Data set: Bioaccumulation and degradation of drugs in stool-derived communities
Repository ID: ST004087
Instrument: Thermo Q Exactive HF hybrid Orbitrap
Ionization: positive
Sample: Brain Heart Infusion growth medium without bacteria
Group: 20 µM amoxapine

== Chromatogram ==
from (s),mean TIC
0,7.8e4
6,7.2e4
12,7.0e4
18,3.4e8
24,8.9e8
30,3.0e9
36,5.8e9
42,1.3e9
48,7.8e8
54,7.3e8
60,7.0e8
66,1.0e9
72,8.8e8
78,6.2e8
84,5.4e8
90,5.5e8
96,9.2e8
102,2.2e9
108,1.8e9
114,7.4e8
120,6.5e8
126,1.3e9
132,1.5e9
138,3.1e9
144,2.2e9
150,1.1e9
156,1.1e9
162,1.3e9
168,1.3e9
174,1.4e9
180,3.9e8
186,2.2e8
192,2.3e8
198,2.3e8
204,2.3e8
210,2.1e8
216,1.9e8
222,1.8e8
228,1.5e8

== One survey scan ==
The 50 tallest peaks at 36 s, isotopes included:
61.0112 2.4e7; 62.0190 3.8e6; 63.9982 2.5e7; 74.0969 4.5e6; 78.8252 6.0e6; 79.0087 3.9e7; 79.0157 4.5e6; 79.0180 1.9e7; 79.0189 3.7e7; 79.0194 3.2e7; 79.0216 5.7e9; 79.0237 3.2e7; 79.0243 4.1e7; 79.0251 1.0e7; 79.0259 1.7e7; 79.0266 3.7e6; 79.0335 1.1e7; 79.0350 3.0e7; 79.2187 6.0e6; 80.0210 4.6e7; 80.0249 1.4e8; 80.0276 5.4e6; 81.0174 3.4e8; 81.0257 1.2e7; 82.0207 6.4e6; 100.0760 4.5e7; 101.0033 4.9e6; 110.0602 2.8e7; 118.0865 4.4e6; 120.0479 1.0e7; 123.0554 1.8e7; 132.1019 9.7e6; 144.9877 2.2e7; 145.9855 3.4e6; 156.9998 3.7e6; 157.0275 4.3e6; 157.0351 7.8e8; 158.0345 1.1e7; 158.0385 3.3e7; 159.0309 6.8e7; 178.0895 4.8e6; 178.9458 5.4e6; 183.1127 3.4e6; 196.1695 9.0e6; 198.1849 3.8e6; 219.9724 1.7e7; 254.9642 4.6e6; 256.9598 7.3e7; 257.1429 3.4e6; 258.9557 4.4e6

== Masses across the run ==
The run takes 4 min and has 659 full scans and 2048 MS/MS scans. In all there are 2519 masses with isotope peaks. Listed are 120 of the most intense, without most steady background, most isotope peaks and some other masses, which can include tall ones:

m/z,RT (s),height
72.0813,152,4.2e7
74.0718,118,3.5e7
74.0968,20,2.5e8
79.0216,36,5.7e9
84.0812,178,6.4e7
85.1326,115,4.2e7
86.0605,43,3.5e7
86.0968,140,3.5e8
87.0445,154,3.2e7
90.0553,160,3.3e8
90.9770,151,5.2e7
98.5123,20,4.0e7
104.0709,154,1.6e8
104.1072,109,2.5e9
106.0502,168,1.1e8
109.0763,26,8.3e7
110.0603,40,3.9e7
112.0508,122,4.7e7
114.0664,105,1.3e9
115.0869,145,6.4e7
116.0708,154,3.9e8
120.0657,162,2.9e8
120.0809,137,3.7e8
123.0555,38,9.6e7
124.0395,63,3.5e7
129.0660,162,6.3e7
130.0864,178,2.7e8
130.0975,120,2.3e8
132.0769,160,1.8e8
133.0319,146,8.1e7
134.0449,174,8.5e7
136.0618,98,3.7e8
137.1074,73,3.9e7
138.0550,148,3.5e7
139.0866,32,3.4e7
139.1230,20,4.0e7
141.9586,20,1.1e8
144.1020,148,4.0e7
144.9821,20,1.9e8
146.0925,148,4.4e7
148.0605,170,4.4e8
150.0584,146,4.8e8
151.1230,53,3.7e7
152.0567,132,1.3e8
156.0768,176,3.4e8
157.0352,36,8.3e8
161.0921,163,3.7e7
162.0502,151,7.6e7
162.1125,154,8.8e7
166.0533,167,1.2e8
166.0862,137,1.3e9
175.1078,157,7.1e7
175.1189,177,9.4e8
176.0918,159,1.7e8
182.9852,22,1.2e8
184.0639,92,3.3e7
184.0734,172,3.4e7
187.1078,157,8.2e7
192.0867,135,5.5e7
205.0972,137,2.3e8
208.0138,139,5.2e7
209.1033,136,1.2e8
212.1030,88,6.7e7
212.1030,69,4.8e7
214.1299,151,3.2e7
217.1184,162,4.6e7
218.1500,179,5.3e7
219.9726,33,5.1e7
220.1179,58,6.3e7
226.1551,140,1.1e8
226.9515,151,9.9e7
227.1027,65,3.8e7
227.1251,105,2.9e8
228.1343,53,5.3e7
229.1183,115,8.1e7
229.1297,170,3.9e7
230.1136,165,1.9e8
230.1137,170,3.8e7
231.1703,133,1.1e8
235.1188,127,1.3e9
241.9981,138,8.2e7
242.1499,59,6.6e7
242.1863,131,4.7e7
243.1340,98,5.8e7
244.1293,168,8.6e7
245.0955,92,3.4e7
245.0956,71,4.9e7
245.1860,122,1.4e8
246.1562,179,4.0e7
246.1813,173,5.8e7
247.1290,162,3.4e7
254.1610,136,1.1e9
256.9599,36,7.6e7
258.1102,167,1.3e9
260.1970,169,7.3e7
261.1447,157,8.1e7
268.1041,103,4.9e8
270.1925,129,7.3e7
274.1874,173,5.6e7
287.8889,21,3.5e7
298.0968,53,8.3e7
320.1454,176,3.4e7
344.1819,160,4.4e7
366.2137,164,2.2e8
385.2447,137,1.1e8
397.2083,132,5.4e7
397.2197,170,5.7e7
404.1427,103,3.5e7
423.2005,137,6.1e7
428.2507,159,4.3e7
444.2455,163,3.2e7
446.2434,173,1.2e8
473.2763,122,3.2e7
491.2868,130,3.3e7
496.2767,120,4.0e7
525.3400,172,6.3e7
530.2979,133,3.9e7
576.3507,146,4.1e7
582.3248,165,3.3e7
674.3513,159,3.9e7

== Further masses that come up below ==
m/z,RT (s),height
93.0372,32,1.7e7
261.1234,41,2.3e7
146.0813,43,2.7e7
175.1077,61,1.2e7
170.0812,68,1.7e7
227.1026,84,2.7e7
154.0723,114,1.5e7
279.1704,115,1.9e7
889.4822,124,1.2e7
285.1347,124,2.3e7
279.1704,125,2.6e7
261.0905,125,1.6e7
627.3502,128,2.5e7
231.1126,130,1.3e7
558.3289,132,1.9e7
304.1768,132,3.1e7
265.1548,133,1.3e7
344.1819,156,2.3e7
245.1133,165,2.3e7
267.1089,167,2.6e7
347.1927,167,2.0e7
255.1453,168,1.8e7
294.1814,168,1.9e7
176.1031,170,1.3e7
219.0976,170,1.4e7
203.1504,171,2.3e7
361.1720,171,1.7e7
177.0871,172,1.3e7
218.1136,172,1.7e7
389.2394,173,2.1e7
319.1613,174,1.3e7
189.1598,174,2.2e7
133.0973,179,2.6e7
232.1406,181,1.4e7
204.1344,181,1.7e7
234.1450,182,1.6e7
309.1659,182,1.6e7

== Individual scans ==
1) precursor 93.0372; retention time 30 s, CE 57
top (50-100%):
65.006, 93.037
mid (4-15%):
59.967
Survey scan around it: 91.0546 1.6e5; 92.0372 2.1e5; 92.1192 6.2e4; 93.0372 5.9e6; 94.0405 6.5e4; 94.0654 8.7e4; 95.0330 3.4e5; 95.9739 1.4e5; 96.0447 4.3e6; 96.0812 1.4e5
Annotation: Tentatively 1-methylsulfinylethane, CCS(C)=O (C3H8OS, [M+H]+).
Peak assignments:
  65.006: CH5OS+ loss of C2H4
  93.037: precursor
Ranked candidates for C3H8OS [M+H]+:
  1-methylsulfinylethane, CCS(C)=O (51%)
  other (49%)

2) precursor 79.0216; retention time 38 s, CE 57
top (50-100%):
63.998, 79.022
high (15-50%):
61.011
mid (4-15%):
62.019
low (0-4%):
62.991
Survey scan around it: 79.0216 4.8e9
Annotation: Best structure, with high confidence: Dimethyl sulfoxide, C[S+](C)[O-] (C2H6OS, [M+H]+).
Peak assignments:
  61.011: C2H5S+ loss of H2O
  79.022: precursor
Ranked candidates for C2H6OS [M+H]+:
  Dimethyl sulfoxide, C[S+](C)[O-] (90%)
  other (10%)

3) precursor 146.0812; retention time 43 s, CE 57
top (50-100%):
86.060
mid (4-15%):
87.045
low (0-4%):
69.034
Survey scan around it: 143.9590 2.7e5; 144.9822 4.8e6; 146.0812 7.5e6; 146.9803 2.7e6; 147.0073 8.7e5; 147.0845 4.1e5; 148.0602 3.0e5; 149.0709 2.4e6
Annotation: Likely 4-acetamidobutanoate, CC(=O)NCCCC(=O)O (C6H11NO3, [M+H]+).
Peak assignments:
  86.060: C4H8NO+ loss of C2H4O2
  87.045: C4H7O2+ loss of C2H5NO
Ranked candidates for C6H11NO3 [M+H]+:
  4-acetamidobutanoate, CC(=O)NCCCC(=O)O (76%)
  other (24%)

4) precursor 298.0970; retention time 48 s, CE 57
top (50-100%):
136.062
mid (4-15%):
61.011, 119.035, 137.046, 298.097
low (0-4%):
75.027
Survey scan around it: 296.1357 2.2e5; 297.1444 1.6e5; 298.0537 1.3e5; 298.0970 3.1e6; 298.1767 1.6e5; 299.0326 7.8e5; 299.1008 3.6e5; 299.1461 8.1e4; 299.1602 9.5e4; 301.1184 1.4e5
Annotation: C11H15N5O3S, seen as [M+H]+. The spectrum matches 5'-methylthioadenosine, CSCC1OC(n2cnc3c(N)ncnc32)C(O)C1O (MSI level 2).
Peak assignments:
  61.011: C2H5S+
  75.027: C3H7S+
  119.035: C5H3N4+
  136.062: C5H6N5+ protonated adenine
  137.046: C5H5N4O+
  298.097: precursor

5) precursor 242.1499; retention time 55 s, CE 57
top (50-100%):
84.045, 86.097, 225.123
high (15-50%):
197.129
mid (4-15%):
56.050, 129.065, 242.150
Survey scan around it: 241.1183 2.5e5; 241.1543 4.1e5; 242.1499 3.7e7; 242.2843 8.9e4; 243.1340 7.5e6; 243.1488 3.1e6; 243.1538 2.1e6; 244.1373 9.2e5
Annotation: [M+H]+ of C11H19N3O3; a weak lead is CC(C)CC1NC(=O)C(CCC(N)=O)NC1=O or something close to it.
Peak assignments:
  56.050: C3H6N+
  84.045: C4H6NO+
  86.097: C5H12N+
  129.065: C5H9N2O2+
  197.129: C10H17N2O2+ loss of CH3NO
  225.123: C11H17N2O3+ loss of NH3
  242.150: precursor

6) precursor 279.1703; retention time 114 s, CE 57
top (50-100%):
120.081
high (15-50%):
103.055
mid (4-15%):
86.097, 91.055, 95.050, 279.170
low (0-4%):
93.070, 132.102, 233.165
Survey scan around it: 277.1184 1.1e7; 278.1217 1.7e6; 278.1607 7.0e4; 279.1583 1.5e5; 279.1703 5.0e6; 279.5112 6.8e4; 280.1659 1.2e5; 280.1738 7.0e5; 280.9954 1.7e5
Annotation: [M+H]+ of C15H22N2O3; a weak lead is 2-[[(2S)-2-amino-3-phenylpropanoyl]amino]hexanoic acid, CCCCC(NC(=O)C(N)Cc1ccccc1)C(=O)O or something close to it.
Peak assignments:
  86.097: C5H12N+
  91.055: C7H7+
  95.050: C6H7O+
  103.055: C8H7+
  120.081: C8H10N+
  279.170: precursor

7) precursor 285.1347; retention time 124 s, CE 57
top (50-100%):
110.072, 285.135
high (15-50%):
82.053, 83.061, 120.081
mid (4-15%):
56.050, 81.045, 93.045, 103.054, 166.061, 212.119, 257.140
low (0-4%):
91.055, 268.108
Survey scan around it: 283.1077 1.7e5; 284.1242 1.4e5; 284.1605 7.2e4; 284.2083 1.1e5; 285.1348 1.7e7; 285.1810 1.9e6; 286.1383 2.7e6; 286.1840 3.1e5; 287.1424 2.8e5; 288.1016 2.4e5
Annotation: [M+H]+ of C15H16N4O2; a weak lead is CYCLO(-HIS-PHE), O=C1NC(Cc2cnc[nH]2)C(=O)NC1Cc1ccccc1 or something close to it.
Peak assignments:
  56.050: C3H6N+
  81.045: C4H5N2+
  83.061: C4H7N2+
  91.055: C7H7+
  93.045: C5H5N2+
  103.054: C8H7+
  110.072: C5H8N3+
  120.081: C8H10N+
  166.061: C7H8N3O2+
  212.119: C13H14N3+ loss of C2H3NO2
  257.140: C14H17N4O+ loss of CO
  285.135: precursor

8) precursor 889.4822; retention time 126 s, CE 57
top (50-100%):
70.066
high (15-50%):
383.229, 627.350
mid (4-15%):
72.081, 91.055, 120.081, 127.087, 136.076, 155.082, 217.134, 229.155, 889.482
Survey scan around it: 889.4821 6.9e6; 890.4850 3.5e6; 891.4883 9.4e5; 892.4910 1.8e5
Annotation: [M+H]+ of C46H64N8O10; a weak lead is CCC(C)C(NC(=O)C1CCCN1C(=O)CNC(=O)C1CCCN1C(=O)C(Cc1ccccc1)NC(=O)C1CCCN1C(=O)C(Cc1ccc(O)cc1)NC(=O)C(N)C(C)C)C(=O)O or something close to it.
Peak assignments:
  70.066: C4H8N+
  72.081: C4H10N+
  91.055: C7H7+
  120.081: C8H10N+
  127.087: C6H11N2O+
  136.076: C8H10NO+
  155.082: C7H11N2O2+
  217.134: C13H17N2O+
  229.155: C11H21N2O3+
  889.482: precursor
Ranked candidates for C46H64N8O10 [M+H]+:
  CCC(C)C(NC(=O)C1CCCN1C(=O)CNC(=O)C1CCCN1C(=O)C(Cc1ccccc1)NC(=O)C1CCCN1C(=O)C(Cc1ccc(O)cc1)NC(=O)C(N)C(C)C)C(=O)O (23%)
  CCC(C)C(NC(=O)C1CCCN1C(=O)CNC(=O)C1CCCN1C(=O)C(Cc1ccccc1)NC(=O)C1CCCN1C(=O)C(NC(=O)C(N)Cc1ccc(O)cc1)C(C)C)C(=O)O (in silico) (3%)
  other (74%)

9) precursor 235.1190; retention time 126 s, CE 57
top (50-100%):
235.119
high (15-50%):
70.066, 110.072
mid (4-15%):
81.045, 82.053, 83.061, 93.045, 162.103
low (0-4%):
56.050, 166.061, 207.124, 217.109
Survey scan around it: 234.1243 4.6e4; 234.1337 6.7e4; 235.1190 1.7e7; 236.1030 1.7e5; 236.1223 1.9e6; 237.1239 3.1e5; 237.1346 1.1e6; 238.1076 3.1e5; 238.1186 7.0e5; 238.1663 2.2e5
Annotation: C11H14N4O2, seen as [M+H]+. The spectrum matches Cyclo(his-pro), O=C1NC(Cc2cnc[nH]2)C(=O)N2CCCC12 (MSI level 2). Isomers are not excluded.
Peak assignments:
  56.050: C3H6N+
  70.066: C4H8N+ pyrrolinium (proline/pyrrolidine immonium)
  81.045: C4H5N2+
  83.061: C4H7N2+
  93.045: C5H5N2+
  110.072: C5H8N3+ histidine immonium
  162.103: C9H12N3+ loss of C2H3NO2
  166.061: C7H8N3O2+ loss of C4H7N
  207.124: C10H15N4O+ loss of CO
  217.109: C11H13N4O+ loss of H2O
  235.119: precursor

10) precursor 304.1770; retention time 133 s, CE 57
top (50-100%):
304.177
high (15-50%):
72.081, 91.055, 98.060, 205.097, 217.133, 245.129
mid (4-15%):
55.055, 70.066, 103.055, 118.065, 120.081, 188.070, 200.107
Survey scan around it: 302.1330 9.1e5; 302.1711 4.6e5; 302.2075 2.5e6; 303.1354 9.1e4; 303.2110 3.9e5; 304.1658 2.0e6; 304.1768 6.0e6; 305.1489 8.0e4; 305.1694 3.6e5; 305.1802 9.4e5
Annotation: [M+H]+ of C15H21N5O2; probably N=C(N)NCCCC1NC(=O)C(Cc2ccccc2)NC1=O or a near isomer.
Peak assignments:
  55.055: C4H7+
  70.066: C4H8N+
  72.081: C4H10N+
  91.055: C7H7+
  98.060: C5H8NO+
  103.055: C8H7+
  118.065: C8H8N+
  120.081: C8H10N+
  188.070: C11H10NO2+
  200.107: C13H14NO+
  205.097: C11H13N2O2+ loss of C4H9N3
  217.133: C13H17N2O+ loss of C2H5N3O
  245.129: C14H17N2O2+ loss of CH5N3
  304.177: precursor

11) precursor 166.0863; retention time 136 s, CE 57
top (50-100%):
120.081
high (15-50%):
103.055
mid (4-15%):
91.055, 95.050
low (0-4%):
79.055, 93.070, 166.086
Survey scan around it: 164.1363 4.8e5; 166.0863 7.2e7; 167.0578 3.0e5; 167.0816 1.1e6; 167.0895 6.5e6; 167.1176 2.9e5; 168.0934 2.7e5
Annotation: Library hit: Phenylalanine; C9H11NO2; [M+H]+; NC(Cc1ccccc1)C(=O)O.
Peak assignments:
  79.055: C6H7+ loss of C3H5NO2
  91.055: C7H7+ loss of C2H5NO2
  93.070: C7H9+ loss of C2H3NO2
  95.050: C6H7O+ loss of C3H5NO
  103.055: C8H7+ loss of CH5NO2
  120.081: C8H10N+ loss of CH2O2
  166.086: precursor

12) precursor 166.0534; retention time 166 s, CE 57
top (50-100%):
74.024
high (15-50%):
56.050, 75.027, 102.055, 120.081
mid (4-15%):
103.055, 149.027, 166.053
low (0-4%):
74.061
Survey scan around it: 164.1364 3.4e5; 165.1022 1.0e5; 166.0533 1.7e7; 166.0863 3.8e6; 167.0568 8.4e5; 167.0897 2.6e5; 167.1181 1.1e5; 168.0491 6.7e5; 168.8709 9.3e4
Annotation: Methionine sulfoxide, C5H11NO3S, [M+H]+, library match (level 2). SMILES CS(=O)CCC(N)C(=O)O.
Peak assignments:
  56.050: C3H6N+
  74.024: C2H4NO2+ loss of C3H8OS
  74.061: C3H8NO+ loss of C2H4O2S
  102.055: C4H8NO2+ loss of CH4OS
  149.027: C5H9O3S+ loss of NH3
  166.053: precursor

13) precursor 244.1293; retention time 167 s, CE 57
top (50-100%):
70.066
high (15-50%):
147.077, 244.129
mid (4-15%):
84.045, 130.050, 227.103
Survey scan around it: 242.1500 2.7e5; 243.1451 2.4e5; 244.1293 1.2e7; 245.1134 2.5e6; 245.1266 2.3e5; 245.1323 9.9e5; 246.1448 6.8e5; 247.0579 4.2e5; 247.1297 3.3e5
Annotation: [M+H]+ of C10H17N3O4; probably Pro-Gln, NC(=O)CCC(NC(=O)C1CCCN1)C(=O)O or a near isomer.
Peak assignments:
  70.066: C4H8N+
  84.045: C4H6NO+
  130.050: C5H8NO3+
  147.077: C5H11N2O3+ loss of C5H7NO
  227.103: C10H15N2O4+ loss of NH3
  244.129: precursor

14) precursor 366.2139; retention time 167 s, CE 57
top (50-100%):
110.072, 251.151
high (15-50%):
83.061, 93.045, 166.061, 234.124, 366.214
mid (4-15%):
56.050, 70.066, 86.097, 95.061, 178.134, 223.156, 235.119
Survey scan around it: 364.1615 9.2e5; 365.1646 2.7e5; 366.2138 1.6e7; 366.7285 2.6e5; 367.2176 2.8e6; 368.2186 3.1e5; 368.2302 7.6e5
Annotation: [M+H]+ of C17H27N5O4; a weak lead is CC(C)CC(N)C(=O)NC(Cc1cnc[nH]1)C(=O)N1CCCC1C(=O)O or something close to it.
Peak assignments:
  56.050: C3H6N+
  70.066: C4H8N+
  83.061: C4H7N2+
  86.097: C5H12N+
  93.045: C5H5N2+
  95.061: C5H7N2+
  110.072: C5H8N3+
  166.061: C7H8N3O2+
  178.134: C10H16N3+
  223.156: C11H19N4O+
  234.124: C12H16N3O2+
  235.119: C11H15N4O2+
  251.151: C12H19N4O2+
  366.214: precursor
Ranked candidates for C17H27N5O4 [M+H]+:
  CC(C)CC(N)C(=O)NC(Cc1cnc[nH]1)C(=O)N1CCCC1C(=O)O (39%)
  CCC(C)C(N)C(=O)NC(Cc1cnc[nH]1)C(=O)N1CCCC1C(=O)O (17%)
  other (44%)

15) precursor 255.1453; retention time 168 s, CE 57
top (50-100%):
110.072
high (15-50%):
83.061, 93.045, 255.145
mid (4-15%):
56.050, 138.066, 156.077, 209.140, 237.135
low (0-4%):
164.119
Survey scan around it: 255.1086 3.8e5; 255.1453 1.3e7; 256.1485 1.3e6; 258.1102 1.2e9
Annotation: Formula C11H18N4O3, ion [M+H]+. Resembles histidyl-dl-valine (CC(C)C(NC(=O)C(N)Cc1cnc[nH]1)C(=O)O) but not peak for peak; possibly an isomer.
Peak assignments:
  83.061: C4H7N2+
  93.045: C5H5N2+
  110.072: C5H8N3+
  138.066: C6H8N3O+
  156.077: C6H10N3O2+ loss of C5H9NO
  164.119: C9H14N3+ loss of C2H5NO3
  209.140: C10H17N4O+ loss of CH2O2
  237.135: C11H17N4O2+ loss of H2O
  255.145: precursor

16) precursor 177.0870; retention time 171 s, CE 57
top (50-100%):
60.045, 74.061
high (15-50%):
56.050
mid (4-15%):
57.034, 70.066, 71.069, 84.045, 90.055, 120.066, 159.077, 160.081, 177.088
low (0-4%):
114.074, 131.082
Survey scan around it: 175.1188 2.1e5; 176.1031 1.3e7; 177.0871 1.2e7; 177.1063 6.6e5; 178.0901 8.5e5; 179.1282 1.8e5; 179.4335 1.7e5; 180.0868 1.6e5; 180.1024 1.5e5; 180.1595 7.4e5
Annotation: [M+H]+ of C6H12N2O4; a weak lead is H-ser-ala-oh, CC(NC(=O)C(N)CO)C(=O)O or something close to it.
Peak assignments:
  56.050: C3H6N+
  57.034: C3H5O+
  60.045: C2H6NO+
  70.066: C4H8N+
  74.061: C3H8NO+
  84.045: C4H6NO+ loss of C2H7NO3
  90.055: C3H8NO2+ loss of C3H5NO2
  120.066: C4H10NO3+ loss of C2H3NO
  159.077: C6H11N2O3+ loss of H2O
  177.088: precursor

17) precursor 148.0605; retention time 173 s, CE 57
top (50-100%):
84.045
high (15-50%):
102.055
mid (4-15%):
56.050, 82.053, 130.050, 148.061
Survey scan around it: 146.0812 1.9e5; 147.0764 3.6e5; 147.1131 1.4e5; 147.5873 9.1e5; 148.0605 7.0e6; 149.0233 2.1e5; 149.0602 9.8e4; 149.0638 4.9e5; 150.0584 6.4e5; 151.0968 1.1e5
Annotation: C5H9NO4, seen as [M+H]+. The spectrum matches glutamic acid, NC(CCC(=O)O)C(=O)O (MSI level 2).
Peak assignments:
  56.050: C3H6N+ loss of C2H4O4
  84.045: C4H6NO+ loss of CH2O2 + H2O
  102.055: C4H8NO2+ loss of CH2O2
  130.050: C5H8NO3+ loss of H2O
  148.061: precursor

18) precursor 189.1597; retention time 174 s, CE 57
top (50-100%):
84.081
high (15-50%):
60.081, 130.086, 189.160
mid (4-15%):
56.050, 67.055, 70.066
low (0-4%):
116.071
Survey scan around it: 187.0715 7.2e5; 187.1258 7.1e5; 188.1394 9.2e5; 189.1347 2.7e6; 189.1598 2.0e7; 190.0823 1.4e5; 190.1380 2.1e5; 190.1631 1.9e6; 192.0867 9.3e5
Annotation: Neutral formula C9H20N2O2 ([M+H]+); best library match Nepsilon,nepsilon,nepsilon-trimethyllysine, SMILES C[N+](C)(C)CCCCC(N)C(=O)[O-].
Peak assignments:
  56.050: C3H6N+
  60.081: C3H10N+ protonated trimethylamine
  67.055: C5H7+
  84.081: C5H10N+
  130.086: C6H12NO2+ loss of C3H9N
  189.160: precursor

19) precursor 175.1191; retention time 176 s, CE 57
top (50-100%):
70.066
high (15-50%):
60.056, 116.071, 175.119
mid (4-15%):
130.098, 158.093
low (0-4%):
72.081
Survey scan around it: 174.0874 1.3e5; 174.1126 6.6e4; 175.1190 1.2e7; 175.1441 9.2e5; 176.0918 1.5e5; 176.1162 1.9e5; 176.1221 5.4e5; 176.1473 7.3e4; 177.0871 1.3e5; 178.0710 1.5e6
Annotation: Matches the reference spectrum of Arginine. Formula C6H14N4O2, ion [M+H]+, structure N=C(N)NCCCC(N)C(=O)O. Isomers are not excluded.
Peak assignments:
  70.066: C4H8N+
  72.081: C4H10N+
  116.071: C5H10NO2+ loss of CH5N3
  130.098: C5H12N3O+ loss of CH3NO
  158.093: C6H12N3O2+ loss of NH3
  175.119: precursor

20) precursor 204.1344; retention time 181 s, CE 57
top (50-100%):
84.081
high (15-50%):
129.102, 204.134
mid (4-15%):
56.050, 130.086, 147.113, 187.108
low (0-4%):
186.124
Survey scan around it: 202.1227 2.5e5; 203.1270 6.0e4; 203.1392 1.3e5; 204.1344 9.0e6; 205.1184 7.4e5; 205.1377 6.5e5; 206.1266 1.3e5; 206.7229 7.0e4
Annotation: [M+H]+ of C8H17N3O3; a weak lead is GK dipeptide, NCCCCC(NC(=O)CN)C(=O)O or something close to it.
Peak assignments:
  56.050: C3H6N+
  84.081: C5H10N+
  129.102: C6H13N2O+ loss of C2H5NO2
  130.086: C6H12NO2+ loss of C2H6N2O
  147.113: C6H15N2O2+ loss of C2H3NO
  187.108: C8H15N2O3+ loss of NH3
  204.134: precursor

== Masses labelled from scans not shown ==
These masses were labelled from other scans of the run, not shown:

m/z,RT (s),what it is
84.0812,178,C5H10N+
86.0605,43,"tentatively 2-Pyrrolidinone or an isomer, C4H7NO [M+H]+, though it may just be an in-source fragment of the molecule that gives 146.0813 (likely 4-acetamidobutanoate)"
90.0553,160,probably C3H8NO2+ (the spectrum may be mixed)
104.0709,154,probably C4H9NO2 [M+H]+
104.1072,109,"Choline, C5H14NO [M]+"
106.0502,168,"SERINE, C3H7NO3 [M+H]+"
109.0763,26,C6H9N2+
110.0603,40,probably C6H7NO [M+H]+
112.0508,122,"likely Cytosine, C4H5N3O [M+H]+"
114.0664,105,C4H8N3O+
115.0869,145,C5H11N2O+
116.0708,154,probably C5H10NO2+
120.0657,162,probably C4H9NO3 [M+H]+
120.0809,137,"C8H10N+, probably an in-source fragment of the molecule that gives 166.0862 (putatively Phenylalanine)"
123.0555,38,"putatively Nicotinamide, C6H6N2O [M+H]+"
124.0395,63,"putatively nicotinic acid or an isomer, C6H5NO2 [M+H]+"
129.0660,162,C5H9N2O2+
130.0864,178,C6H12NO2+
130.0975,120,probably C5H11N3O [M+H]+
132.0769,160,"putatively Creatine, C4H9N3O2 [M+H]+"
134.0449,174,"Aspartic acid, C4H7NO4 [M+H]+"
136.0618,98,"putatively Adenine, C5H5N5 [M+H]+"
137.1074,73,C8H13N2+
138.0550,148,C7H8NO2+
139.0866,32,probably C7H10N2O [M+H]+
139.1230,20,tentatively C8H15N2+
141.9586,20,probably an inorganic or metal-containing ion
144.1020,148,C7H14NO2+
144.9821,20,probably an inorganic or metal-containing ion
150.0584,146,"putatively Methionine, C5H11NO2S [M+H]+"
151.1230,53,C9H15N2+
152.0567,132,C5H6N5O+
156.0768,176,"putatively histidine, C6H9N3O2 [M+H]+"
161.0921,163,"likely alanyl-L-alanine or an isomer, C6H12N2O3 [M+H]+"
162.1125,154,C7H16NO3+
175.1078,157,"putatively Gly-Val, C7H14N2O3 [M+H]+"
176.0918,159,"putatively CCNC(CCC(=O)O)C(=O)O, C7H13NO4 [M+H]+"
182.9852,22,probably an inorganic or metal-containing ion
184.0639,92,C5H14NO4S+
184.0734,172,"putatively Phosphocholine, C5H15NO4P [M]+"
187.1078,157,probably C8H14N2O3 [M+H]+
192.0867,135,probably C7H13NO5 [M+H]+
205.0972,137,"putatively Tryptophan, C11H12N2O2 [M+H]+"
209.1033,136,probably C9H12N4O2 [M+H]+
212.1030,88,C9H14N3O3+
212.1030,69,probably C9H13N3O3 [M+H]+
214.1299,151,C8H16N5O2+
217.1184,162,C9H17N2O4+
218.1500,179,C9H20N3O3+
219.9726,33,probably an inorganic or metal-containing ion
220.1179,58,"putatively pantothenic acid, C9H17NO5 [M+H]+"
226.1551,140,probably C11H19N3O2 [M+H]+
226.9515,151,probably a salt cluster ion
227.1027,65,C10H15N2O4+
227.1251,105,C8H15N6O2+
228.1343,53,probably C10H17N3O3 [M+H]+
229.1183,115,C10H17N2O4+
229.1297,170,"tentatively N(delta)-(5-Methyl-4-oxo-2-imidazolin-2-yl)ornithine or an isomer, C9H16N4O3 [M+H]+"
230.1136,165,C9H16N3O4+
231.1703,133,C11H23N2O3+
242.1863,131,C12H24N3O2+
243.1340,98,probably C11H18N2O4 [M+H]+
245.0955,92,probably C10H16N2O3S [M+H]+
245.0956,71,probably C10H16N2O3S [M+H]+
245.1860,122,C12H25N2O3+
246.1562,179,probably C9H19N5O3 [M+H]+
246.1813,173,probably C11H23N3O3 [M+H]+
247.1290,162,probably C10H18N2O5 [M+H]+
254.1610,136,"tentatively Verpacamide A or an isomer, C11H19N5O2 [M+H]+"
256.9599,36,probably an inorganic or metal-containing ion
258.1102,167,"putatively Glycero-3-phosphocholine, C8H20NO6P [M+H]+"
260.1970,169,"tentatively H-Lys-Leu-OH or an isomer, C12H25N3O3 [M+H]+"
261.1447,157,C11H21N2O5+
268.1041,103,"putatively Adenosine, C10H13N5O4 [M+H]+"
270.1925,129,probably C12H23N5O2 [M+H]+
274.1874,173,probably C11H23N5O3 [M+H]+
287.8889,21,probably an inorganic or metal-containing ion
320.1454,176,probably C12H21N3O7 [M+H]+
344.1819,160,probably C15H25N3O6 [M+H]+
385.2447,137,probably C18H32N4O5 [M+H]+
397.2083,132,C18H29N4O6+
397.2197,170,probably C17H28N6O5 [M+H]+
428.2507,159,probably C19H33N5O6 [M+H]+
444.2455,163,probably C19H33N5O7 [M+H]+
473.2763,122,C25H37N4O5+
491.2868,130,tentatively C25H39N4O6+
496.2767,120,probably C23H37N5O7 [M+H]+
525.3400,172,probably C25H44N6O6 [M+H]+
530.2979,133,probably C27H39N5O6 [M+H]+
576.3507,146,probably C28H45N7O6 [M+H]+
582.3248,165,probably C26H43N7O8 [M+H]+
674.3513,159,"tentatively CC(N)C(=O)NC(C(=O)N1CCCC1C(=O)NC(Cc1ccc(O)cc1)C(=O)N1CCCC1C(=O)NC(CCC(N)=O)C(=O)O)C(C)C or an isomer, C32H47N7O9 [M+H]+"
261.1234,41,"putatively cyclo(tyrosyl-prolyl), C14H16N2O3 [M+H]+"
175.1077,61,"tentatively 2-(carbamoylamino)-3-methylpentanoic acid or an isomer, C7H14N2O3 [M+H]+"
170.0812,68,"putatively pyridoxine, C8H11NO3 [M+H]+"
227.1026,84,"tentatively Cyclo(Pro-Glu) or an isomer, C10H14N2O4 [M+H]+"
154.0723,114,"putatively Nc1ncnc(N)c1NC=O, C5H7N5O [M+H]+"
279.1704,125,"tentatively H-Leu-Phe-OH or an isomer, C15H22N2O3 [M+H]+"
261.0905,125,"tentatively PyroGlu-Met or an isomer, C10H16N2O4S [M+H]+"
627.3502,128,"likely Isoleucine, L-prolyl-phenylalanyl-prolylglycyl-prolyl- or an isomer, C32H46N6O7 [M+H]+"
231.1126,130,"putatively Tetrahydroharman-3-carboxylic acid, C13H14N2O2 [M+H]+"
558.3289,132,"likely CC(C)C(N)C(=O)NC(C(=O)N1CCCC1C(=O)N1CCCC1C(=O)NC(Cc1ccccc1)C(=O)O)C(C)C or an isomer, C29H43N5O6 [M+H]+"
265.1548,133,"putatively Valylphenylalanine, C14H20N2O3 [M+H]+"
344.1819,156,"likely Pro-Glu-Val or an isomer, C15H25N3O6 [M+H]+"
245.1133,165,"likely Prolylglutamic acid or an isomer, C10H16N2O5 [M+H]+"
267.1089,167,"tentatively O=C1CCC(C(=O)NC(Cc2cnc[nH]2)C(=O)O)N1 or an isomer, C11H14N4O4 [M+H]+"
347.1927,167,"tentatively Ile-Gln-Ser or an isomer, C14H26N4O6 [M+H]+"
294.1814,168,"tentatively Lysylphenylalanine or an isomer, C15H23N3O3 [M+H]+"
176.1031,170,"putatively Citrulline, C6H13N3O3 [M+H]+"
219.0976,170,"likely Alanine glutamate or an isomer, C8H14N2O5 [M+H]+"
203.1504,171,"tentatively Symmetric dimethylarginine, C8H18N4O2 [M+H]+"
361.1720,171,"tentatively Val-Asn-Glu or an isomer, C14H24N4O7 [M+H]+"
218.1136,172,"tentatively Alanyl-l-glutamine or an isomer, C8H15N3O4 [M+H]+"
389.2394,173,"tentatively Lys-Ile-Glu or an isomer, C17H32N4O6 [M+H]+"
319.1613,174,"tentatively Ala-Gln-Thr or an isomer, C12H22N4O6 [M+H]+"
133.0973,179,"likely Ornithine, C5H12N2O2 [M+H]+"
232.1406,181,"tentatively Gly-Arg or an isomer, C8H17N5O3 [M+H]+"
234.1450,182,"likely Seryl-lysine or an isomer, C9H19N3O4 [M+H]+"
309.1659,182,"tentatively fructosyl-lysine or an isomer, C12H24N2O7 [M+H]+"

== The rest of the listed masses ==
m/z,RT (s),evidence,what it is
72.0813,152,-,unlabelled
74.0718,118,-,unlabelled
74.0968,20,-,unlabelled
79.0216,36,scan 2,"Dimethyl sulfoxide, C2H6OS [M+H]+, usually a lab contaminant"
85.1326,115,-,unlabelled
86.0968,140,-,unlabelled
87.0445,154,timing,probably [M+H-NH3]+ of the molecule that gives 104.0709 (C4H9NO2)
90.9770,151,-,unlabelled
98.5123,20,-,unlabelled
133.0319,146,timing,probably [M+H-NH3]+ of the molecule that gives 150.0584 (putatively Methionine)
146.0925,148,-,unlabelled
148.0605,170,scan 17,"putatively glutamic acid, C5H9NO4 [M+H]+"
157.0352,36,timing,"probably [2M+H]+ of the molecule that gives 79.0216 (Dimethyl sulfoxide), usually a lab contaminant"
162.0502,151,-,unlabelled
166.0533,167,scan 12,"putatively Methionine sulfoxide, C5H11NO3S [M+H]+"
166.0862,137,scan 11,"putatively Phenylalanine, C9H11NO2 [M+H]+"
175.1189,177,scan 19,"putatively Arginine, C6H14N4O2 [M+H]+"
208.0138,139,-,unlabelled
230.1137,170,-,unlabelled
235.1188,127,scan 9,"putatively Cyclo(his-pro), C11H14N4O2 [M+H]+"
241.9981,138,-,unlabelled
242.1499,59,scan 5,"tentatively CC(C)CC1NC(=O)C(CCC(N)=O)NC1=O or an isomer, C11H19N3O3 [M+H]+"
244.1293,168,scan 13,"likely Pro-Gln or an isomer, C10H17N3O4 [M+H]+"
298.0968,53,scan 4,"putatively 5'-methylthioadenosine, C11H15N5O3S [M+H]+"
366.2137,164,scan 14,"tentatively CC(C)CC(N)C(=O)NC(Cc1cnc[nH]1)C(=O)N1CCCC1C(=O)O or an isomer, C17H27N5O4 [M+H]+"
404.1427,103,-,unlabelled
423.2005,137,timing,probably [M+K]+ of the molecule that gives 385.2447 (C18H32N4O5)
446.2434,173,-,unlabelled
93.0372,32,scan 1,"tentatively 1-methylsulfinylethane, C3H8OS [M+H]+"
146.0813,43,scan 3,"likely 4-acetamidobutanoate, C6H11NO3 [M+H]+"
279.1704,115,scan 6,"tentatively 2-[[(2S)-2-amino-3-phenylpropanoyl]amino]hexanoic acid or an isomer, C15H22N2O3 [M+H]+"
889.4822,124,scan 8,"tentatively CCC(C)C(NC(=O)C1CCCN1C(=O)CNC(=O)C1CCCN1C(=O)C(Cc1ccccc1)NC(=O)C1CCCN1C(=O)C(Cc1ccc(O)cc1)NC(=O)C(N)C(C)C)C(=O)O or an isomer, C46H64N8O10 [M+H]+"
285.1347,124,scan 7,"tentatively CYCLO(-HIS-PHE) or an isomer, C15H16N4O2 [M+H]+"
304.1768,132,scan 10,"likely N=C(N)NCCCC1NC(=O)C(Cc2ccccc2)NC1=O or an isomer, C15H21N5O2 [M+H]+"
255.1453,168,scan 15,"tentatively histidyl-dl-valine or an isomer, C11H18N4O3 [M+H]+"
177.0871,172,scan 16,"tentatively H-ser-ala-oh or an isomer, C6H12N2O4 [M+H]+"
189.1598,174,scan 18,"putatively Nepsilon,nepsilon,nepsilon-trimethyllysine, C9H20N2O2 [M+H]+"
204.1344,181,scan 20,"tentatively GK dipeptide or an isomer, C8H17N3O3 [M+H]+"

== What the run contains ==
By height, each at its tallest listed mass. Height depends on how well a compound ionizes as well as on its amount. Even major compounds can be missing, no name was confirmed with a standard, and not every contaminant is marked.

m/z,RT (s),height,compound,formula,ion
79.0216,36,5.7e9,"Dimethyl sulfoxide, usually a lab contaminant",C2H6OS,[M+H]+
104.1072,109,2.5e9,Choline,C5H14NO,[M]+
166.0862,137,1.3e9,putatively Phenylalanine,C9H11NO2,[M+H]+
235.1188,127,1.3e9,putatively Cyclo(his-pro),C11H14N4O2,[M+H]+
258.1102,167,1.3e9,putatively Glycero-3-phosphocholine,C8H20NO6P,[M+H]+
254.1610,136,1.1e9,tentatively Verpacamide A or an isomer,C11H19N5O2,[M+H]+
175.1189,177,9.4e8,putatively Arginine,C6H14N4O2,[M+H]+
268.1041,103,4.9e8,putatively Adenosine,C10H13N5O4,[M+H]+
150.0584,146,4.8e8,putatively Methionine,C5H11NO2S,[M+H]+
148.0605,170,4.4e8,putatively glutamic acid,C5H9NO4,[M+H]+
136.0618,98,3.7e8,putatively Adenine,C5H5N5,[M+H]+
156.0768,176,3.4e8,putatively histidine,C6H9N3O2,[M+H]+
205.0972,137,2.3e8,putatively Tryptophan,C11H12N2O2,[M+H]+
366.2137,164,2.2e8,tentatively CC(C)CC(N)C(=O)NC(Cc1cnc[nH]1)C(=O)N1CCCC1C(=O)O or an isomer,C17H27N5O4,[M+H]+
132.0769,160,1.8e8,putatively Creatine,C4H9N3O2,[M+H]+
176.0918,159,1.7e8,putatively CCNC(CCC(=O)O)C(=O)O,C7H13NO4,[M+H]+
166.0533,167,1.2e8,putatively Methionine sulfoxide,C5H11NO3S,[M+H]+
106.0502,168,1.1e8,SERINE,C3H7NO3,[M+H]+
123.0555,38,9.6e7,putatively Nicotinamide,C6H6N2O,[M+H]+
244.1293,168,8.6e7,likely Pro-Gln or an isomer,C10H17N3O4,[M+H]+
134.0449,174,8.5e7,Aspartic acid,C4H7NO4,[M+H]+
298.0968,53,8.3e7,putatively 5'-methylthioadenosine,C11H15N5O3S,[M+H]+
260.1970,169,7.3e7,tentatively H-Lys-Leu-OH or an isomer,C12H25N3O3,[M+H]+
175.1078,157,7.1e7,putatively Gly-Val,C7H14N2O3,[M+H]+
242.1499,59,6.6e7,tentatively CC(C)CC1NC(=O)C(CCC(N)=O)NC1=O or an isomer,C11H19N3O3,[M+H]+
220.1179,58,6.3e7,putatively pantothenic acid,C9H17NO5,[M+H]+
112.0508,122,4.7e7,likely Cytosine,C4H5N3O,[M+H]+
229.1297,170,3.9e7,tentatively N(delta)-(5-Methyl-4-oxo-2-imidazolin-2-yl)ornithine or an isomer,C9H16N4O3,[M+H]+
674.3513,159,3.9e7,tentatively CC(N)C(=O)NC(C(=O)N1CCCC1C(=O)NC(Cc1ccc(O)cc1)C(=O)N1CCCC1C(=O)NC(CCC(N)=O)C(=O)O)C(C)C or an isomer,C32H47N7O9,[M+H]+
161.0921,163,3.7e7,likely alanyl-L-alanine or an isomer,C6H12N2O3,[M+H]+
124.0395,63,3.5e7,putatively nicotinic acid or an isomer,C6H5NO2,[M+H]+
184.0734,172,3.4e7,putatively Phosphocholine,C5H15NO4P,[M]+
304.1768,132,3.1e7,likely N=C(N)NCCCC1NC(=O)C(Cc2ccccc2)NC1=O or an isomer,C15H21N5O2,[M+H]+
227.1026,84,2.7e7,tentatively Cyclo(Pro-Glu) or an isomer,C10H14N2O4,[M+H]+
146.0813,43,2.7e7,likely 4-acetamidobutanoate,C6H11NO3,[M+H]+
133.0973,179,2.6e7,likely Ornithine,C5H12N2O2,[M+H]+
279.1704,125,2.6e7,tentatively H-Leu-Phe-OH or an isomer,C15H22N2O3,[M+H]+
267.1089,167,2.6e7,tentatively O=C1CCC(C(=O)NC(Cc2cnc[nH]2)C(=O)O)N1 or an isomer,C11H14N4O4,[M+H]+
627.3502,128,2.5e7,"likely Isoleucine, L-prolyl-phenylalanyl-prolylglycyl-prolyl- or an isomer",C32H46N6O7,[M+H]+
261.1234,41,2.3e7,putatively cyclo(tyrosyl-prolyl),C14H16N2O3,[M+H]+
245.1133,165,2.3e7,likely Prolylglutamic acid or an isomer,C10H16N2O5,[M+H]+
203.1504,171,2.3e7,tentatively Symmetric dimethylarginine,C8H18N4O2,[M+H]+
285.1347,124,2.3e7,tentatively CYCLO(-HIS-PHE) or an isomer,C15H16N4O2,[M+H]+
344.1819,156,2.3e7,likely Pro-Glu-Val or an isomer,C15H25N3O6,[M+H]+
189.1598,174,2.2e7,"putatively Nepsilon,nepsilon,nepsilon-trimethyllysine",C9H20N2O2,[M+H]+
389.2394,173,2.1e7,tentatively Lys-Ile-Glu or an isomer,C17H32N4O6,[M+H]+
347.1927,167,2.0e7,tentatively Ile-Gln-Ser or an isomer,C14H26N4O6,[M+H]+
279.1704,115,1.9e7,tentatively 2-[[(2S)-2-amino-3-phenylpropanoyl]amino]hexanoic acid or an isomer,C15H22N2O3,[M+H]+
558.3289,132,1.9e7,likely CC(C)C(N)C(=O)NC(C(=O)N1CCCC1C(=O)N1CCCC1C(=O)NC(Cc1ccccc1)C(=O)O)C(C)C or an isomer,C29H43N5O6,[M+H]+
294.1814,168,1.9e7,tentatively Lysylphenylalanine or an isomer,C15H23N3O3,[M+H]+
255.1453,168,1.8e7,tentatively histidyl-dl-valine or an isomer,C11H18N4O3,[M+H]+
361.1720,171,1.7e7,tentatively Val-Asn-Glu or an isomer,C14H24N4O7,[M+H]+
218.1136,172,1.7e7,tentatively Alanyl-l-glutamine or an isomer,C8H15N3O4,[M+H]+
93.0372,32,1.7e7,tentatively 1-methylsulfinylethane,C3H8OS,[M+H]+
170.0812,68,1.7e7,putatively pyridoxine,C8H11NO3,[M+H]+
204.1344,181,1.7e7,tentatively GK dipeptide or an isomer,C8H17N3O3,[M+H]+
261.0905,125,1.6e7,tentatively PyroGlu-Met or an isomer,C10H16N2O4S,[M+H]+
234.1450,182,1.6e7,likely Seryl-lysine or an isomer,C9H19N3O4,[M+H]+
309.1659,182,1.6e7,tentatively fructosyl-lysine or an isomer,C12H24N2O7,[M+H]+
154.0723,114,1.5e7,putatively Nc1ncnc(N)c1NC=O,C5H7N5O,[M+H]+
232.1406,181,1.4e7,tentatively Gly-Arg or an isomer,C8H17N5O3,[M+H]+
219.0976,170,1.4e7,likely Alanine glutamate or an isomer,C8H14N2O5,[M+H]+
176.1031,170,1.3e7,putatively Citrulline,C6H13N3O3,[M+H]+
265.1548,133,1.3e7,putatively Valylphenylalanine,C14H20N2O3,[M+H]+
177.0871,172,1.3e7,tentatively H-ser-ala-oh or an isomer,C6H12N2O4,[M+H]+
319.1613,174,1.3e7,tentatively Ala-Gln-Thr or an isomer,C12H22N4O6,[M+H]+
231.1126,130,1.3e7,putatively Tetrahydroharman-3-carboxylic acid,C13H14N2O2,[M+H]+
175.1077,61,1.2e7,tentatively 2-(carbamoylamino)-3-methylpentanoic acid or an isomer,C7H14N2O3,[M+H]+
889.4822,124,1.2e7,tentatively CCC(C)C(NC(=O)C1CCCN1C(=O)CNC(=O)C1CCCN1C(=O)C(Cc1ccccc1)NC(=O)C1CCCN1C(=O)C(Cc1ccc(O)cc1)NC(=O)C(N)C(C)C)C(=O)O or an isomer,C46H64N8O10,[M+H]+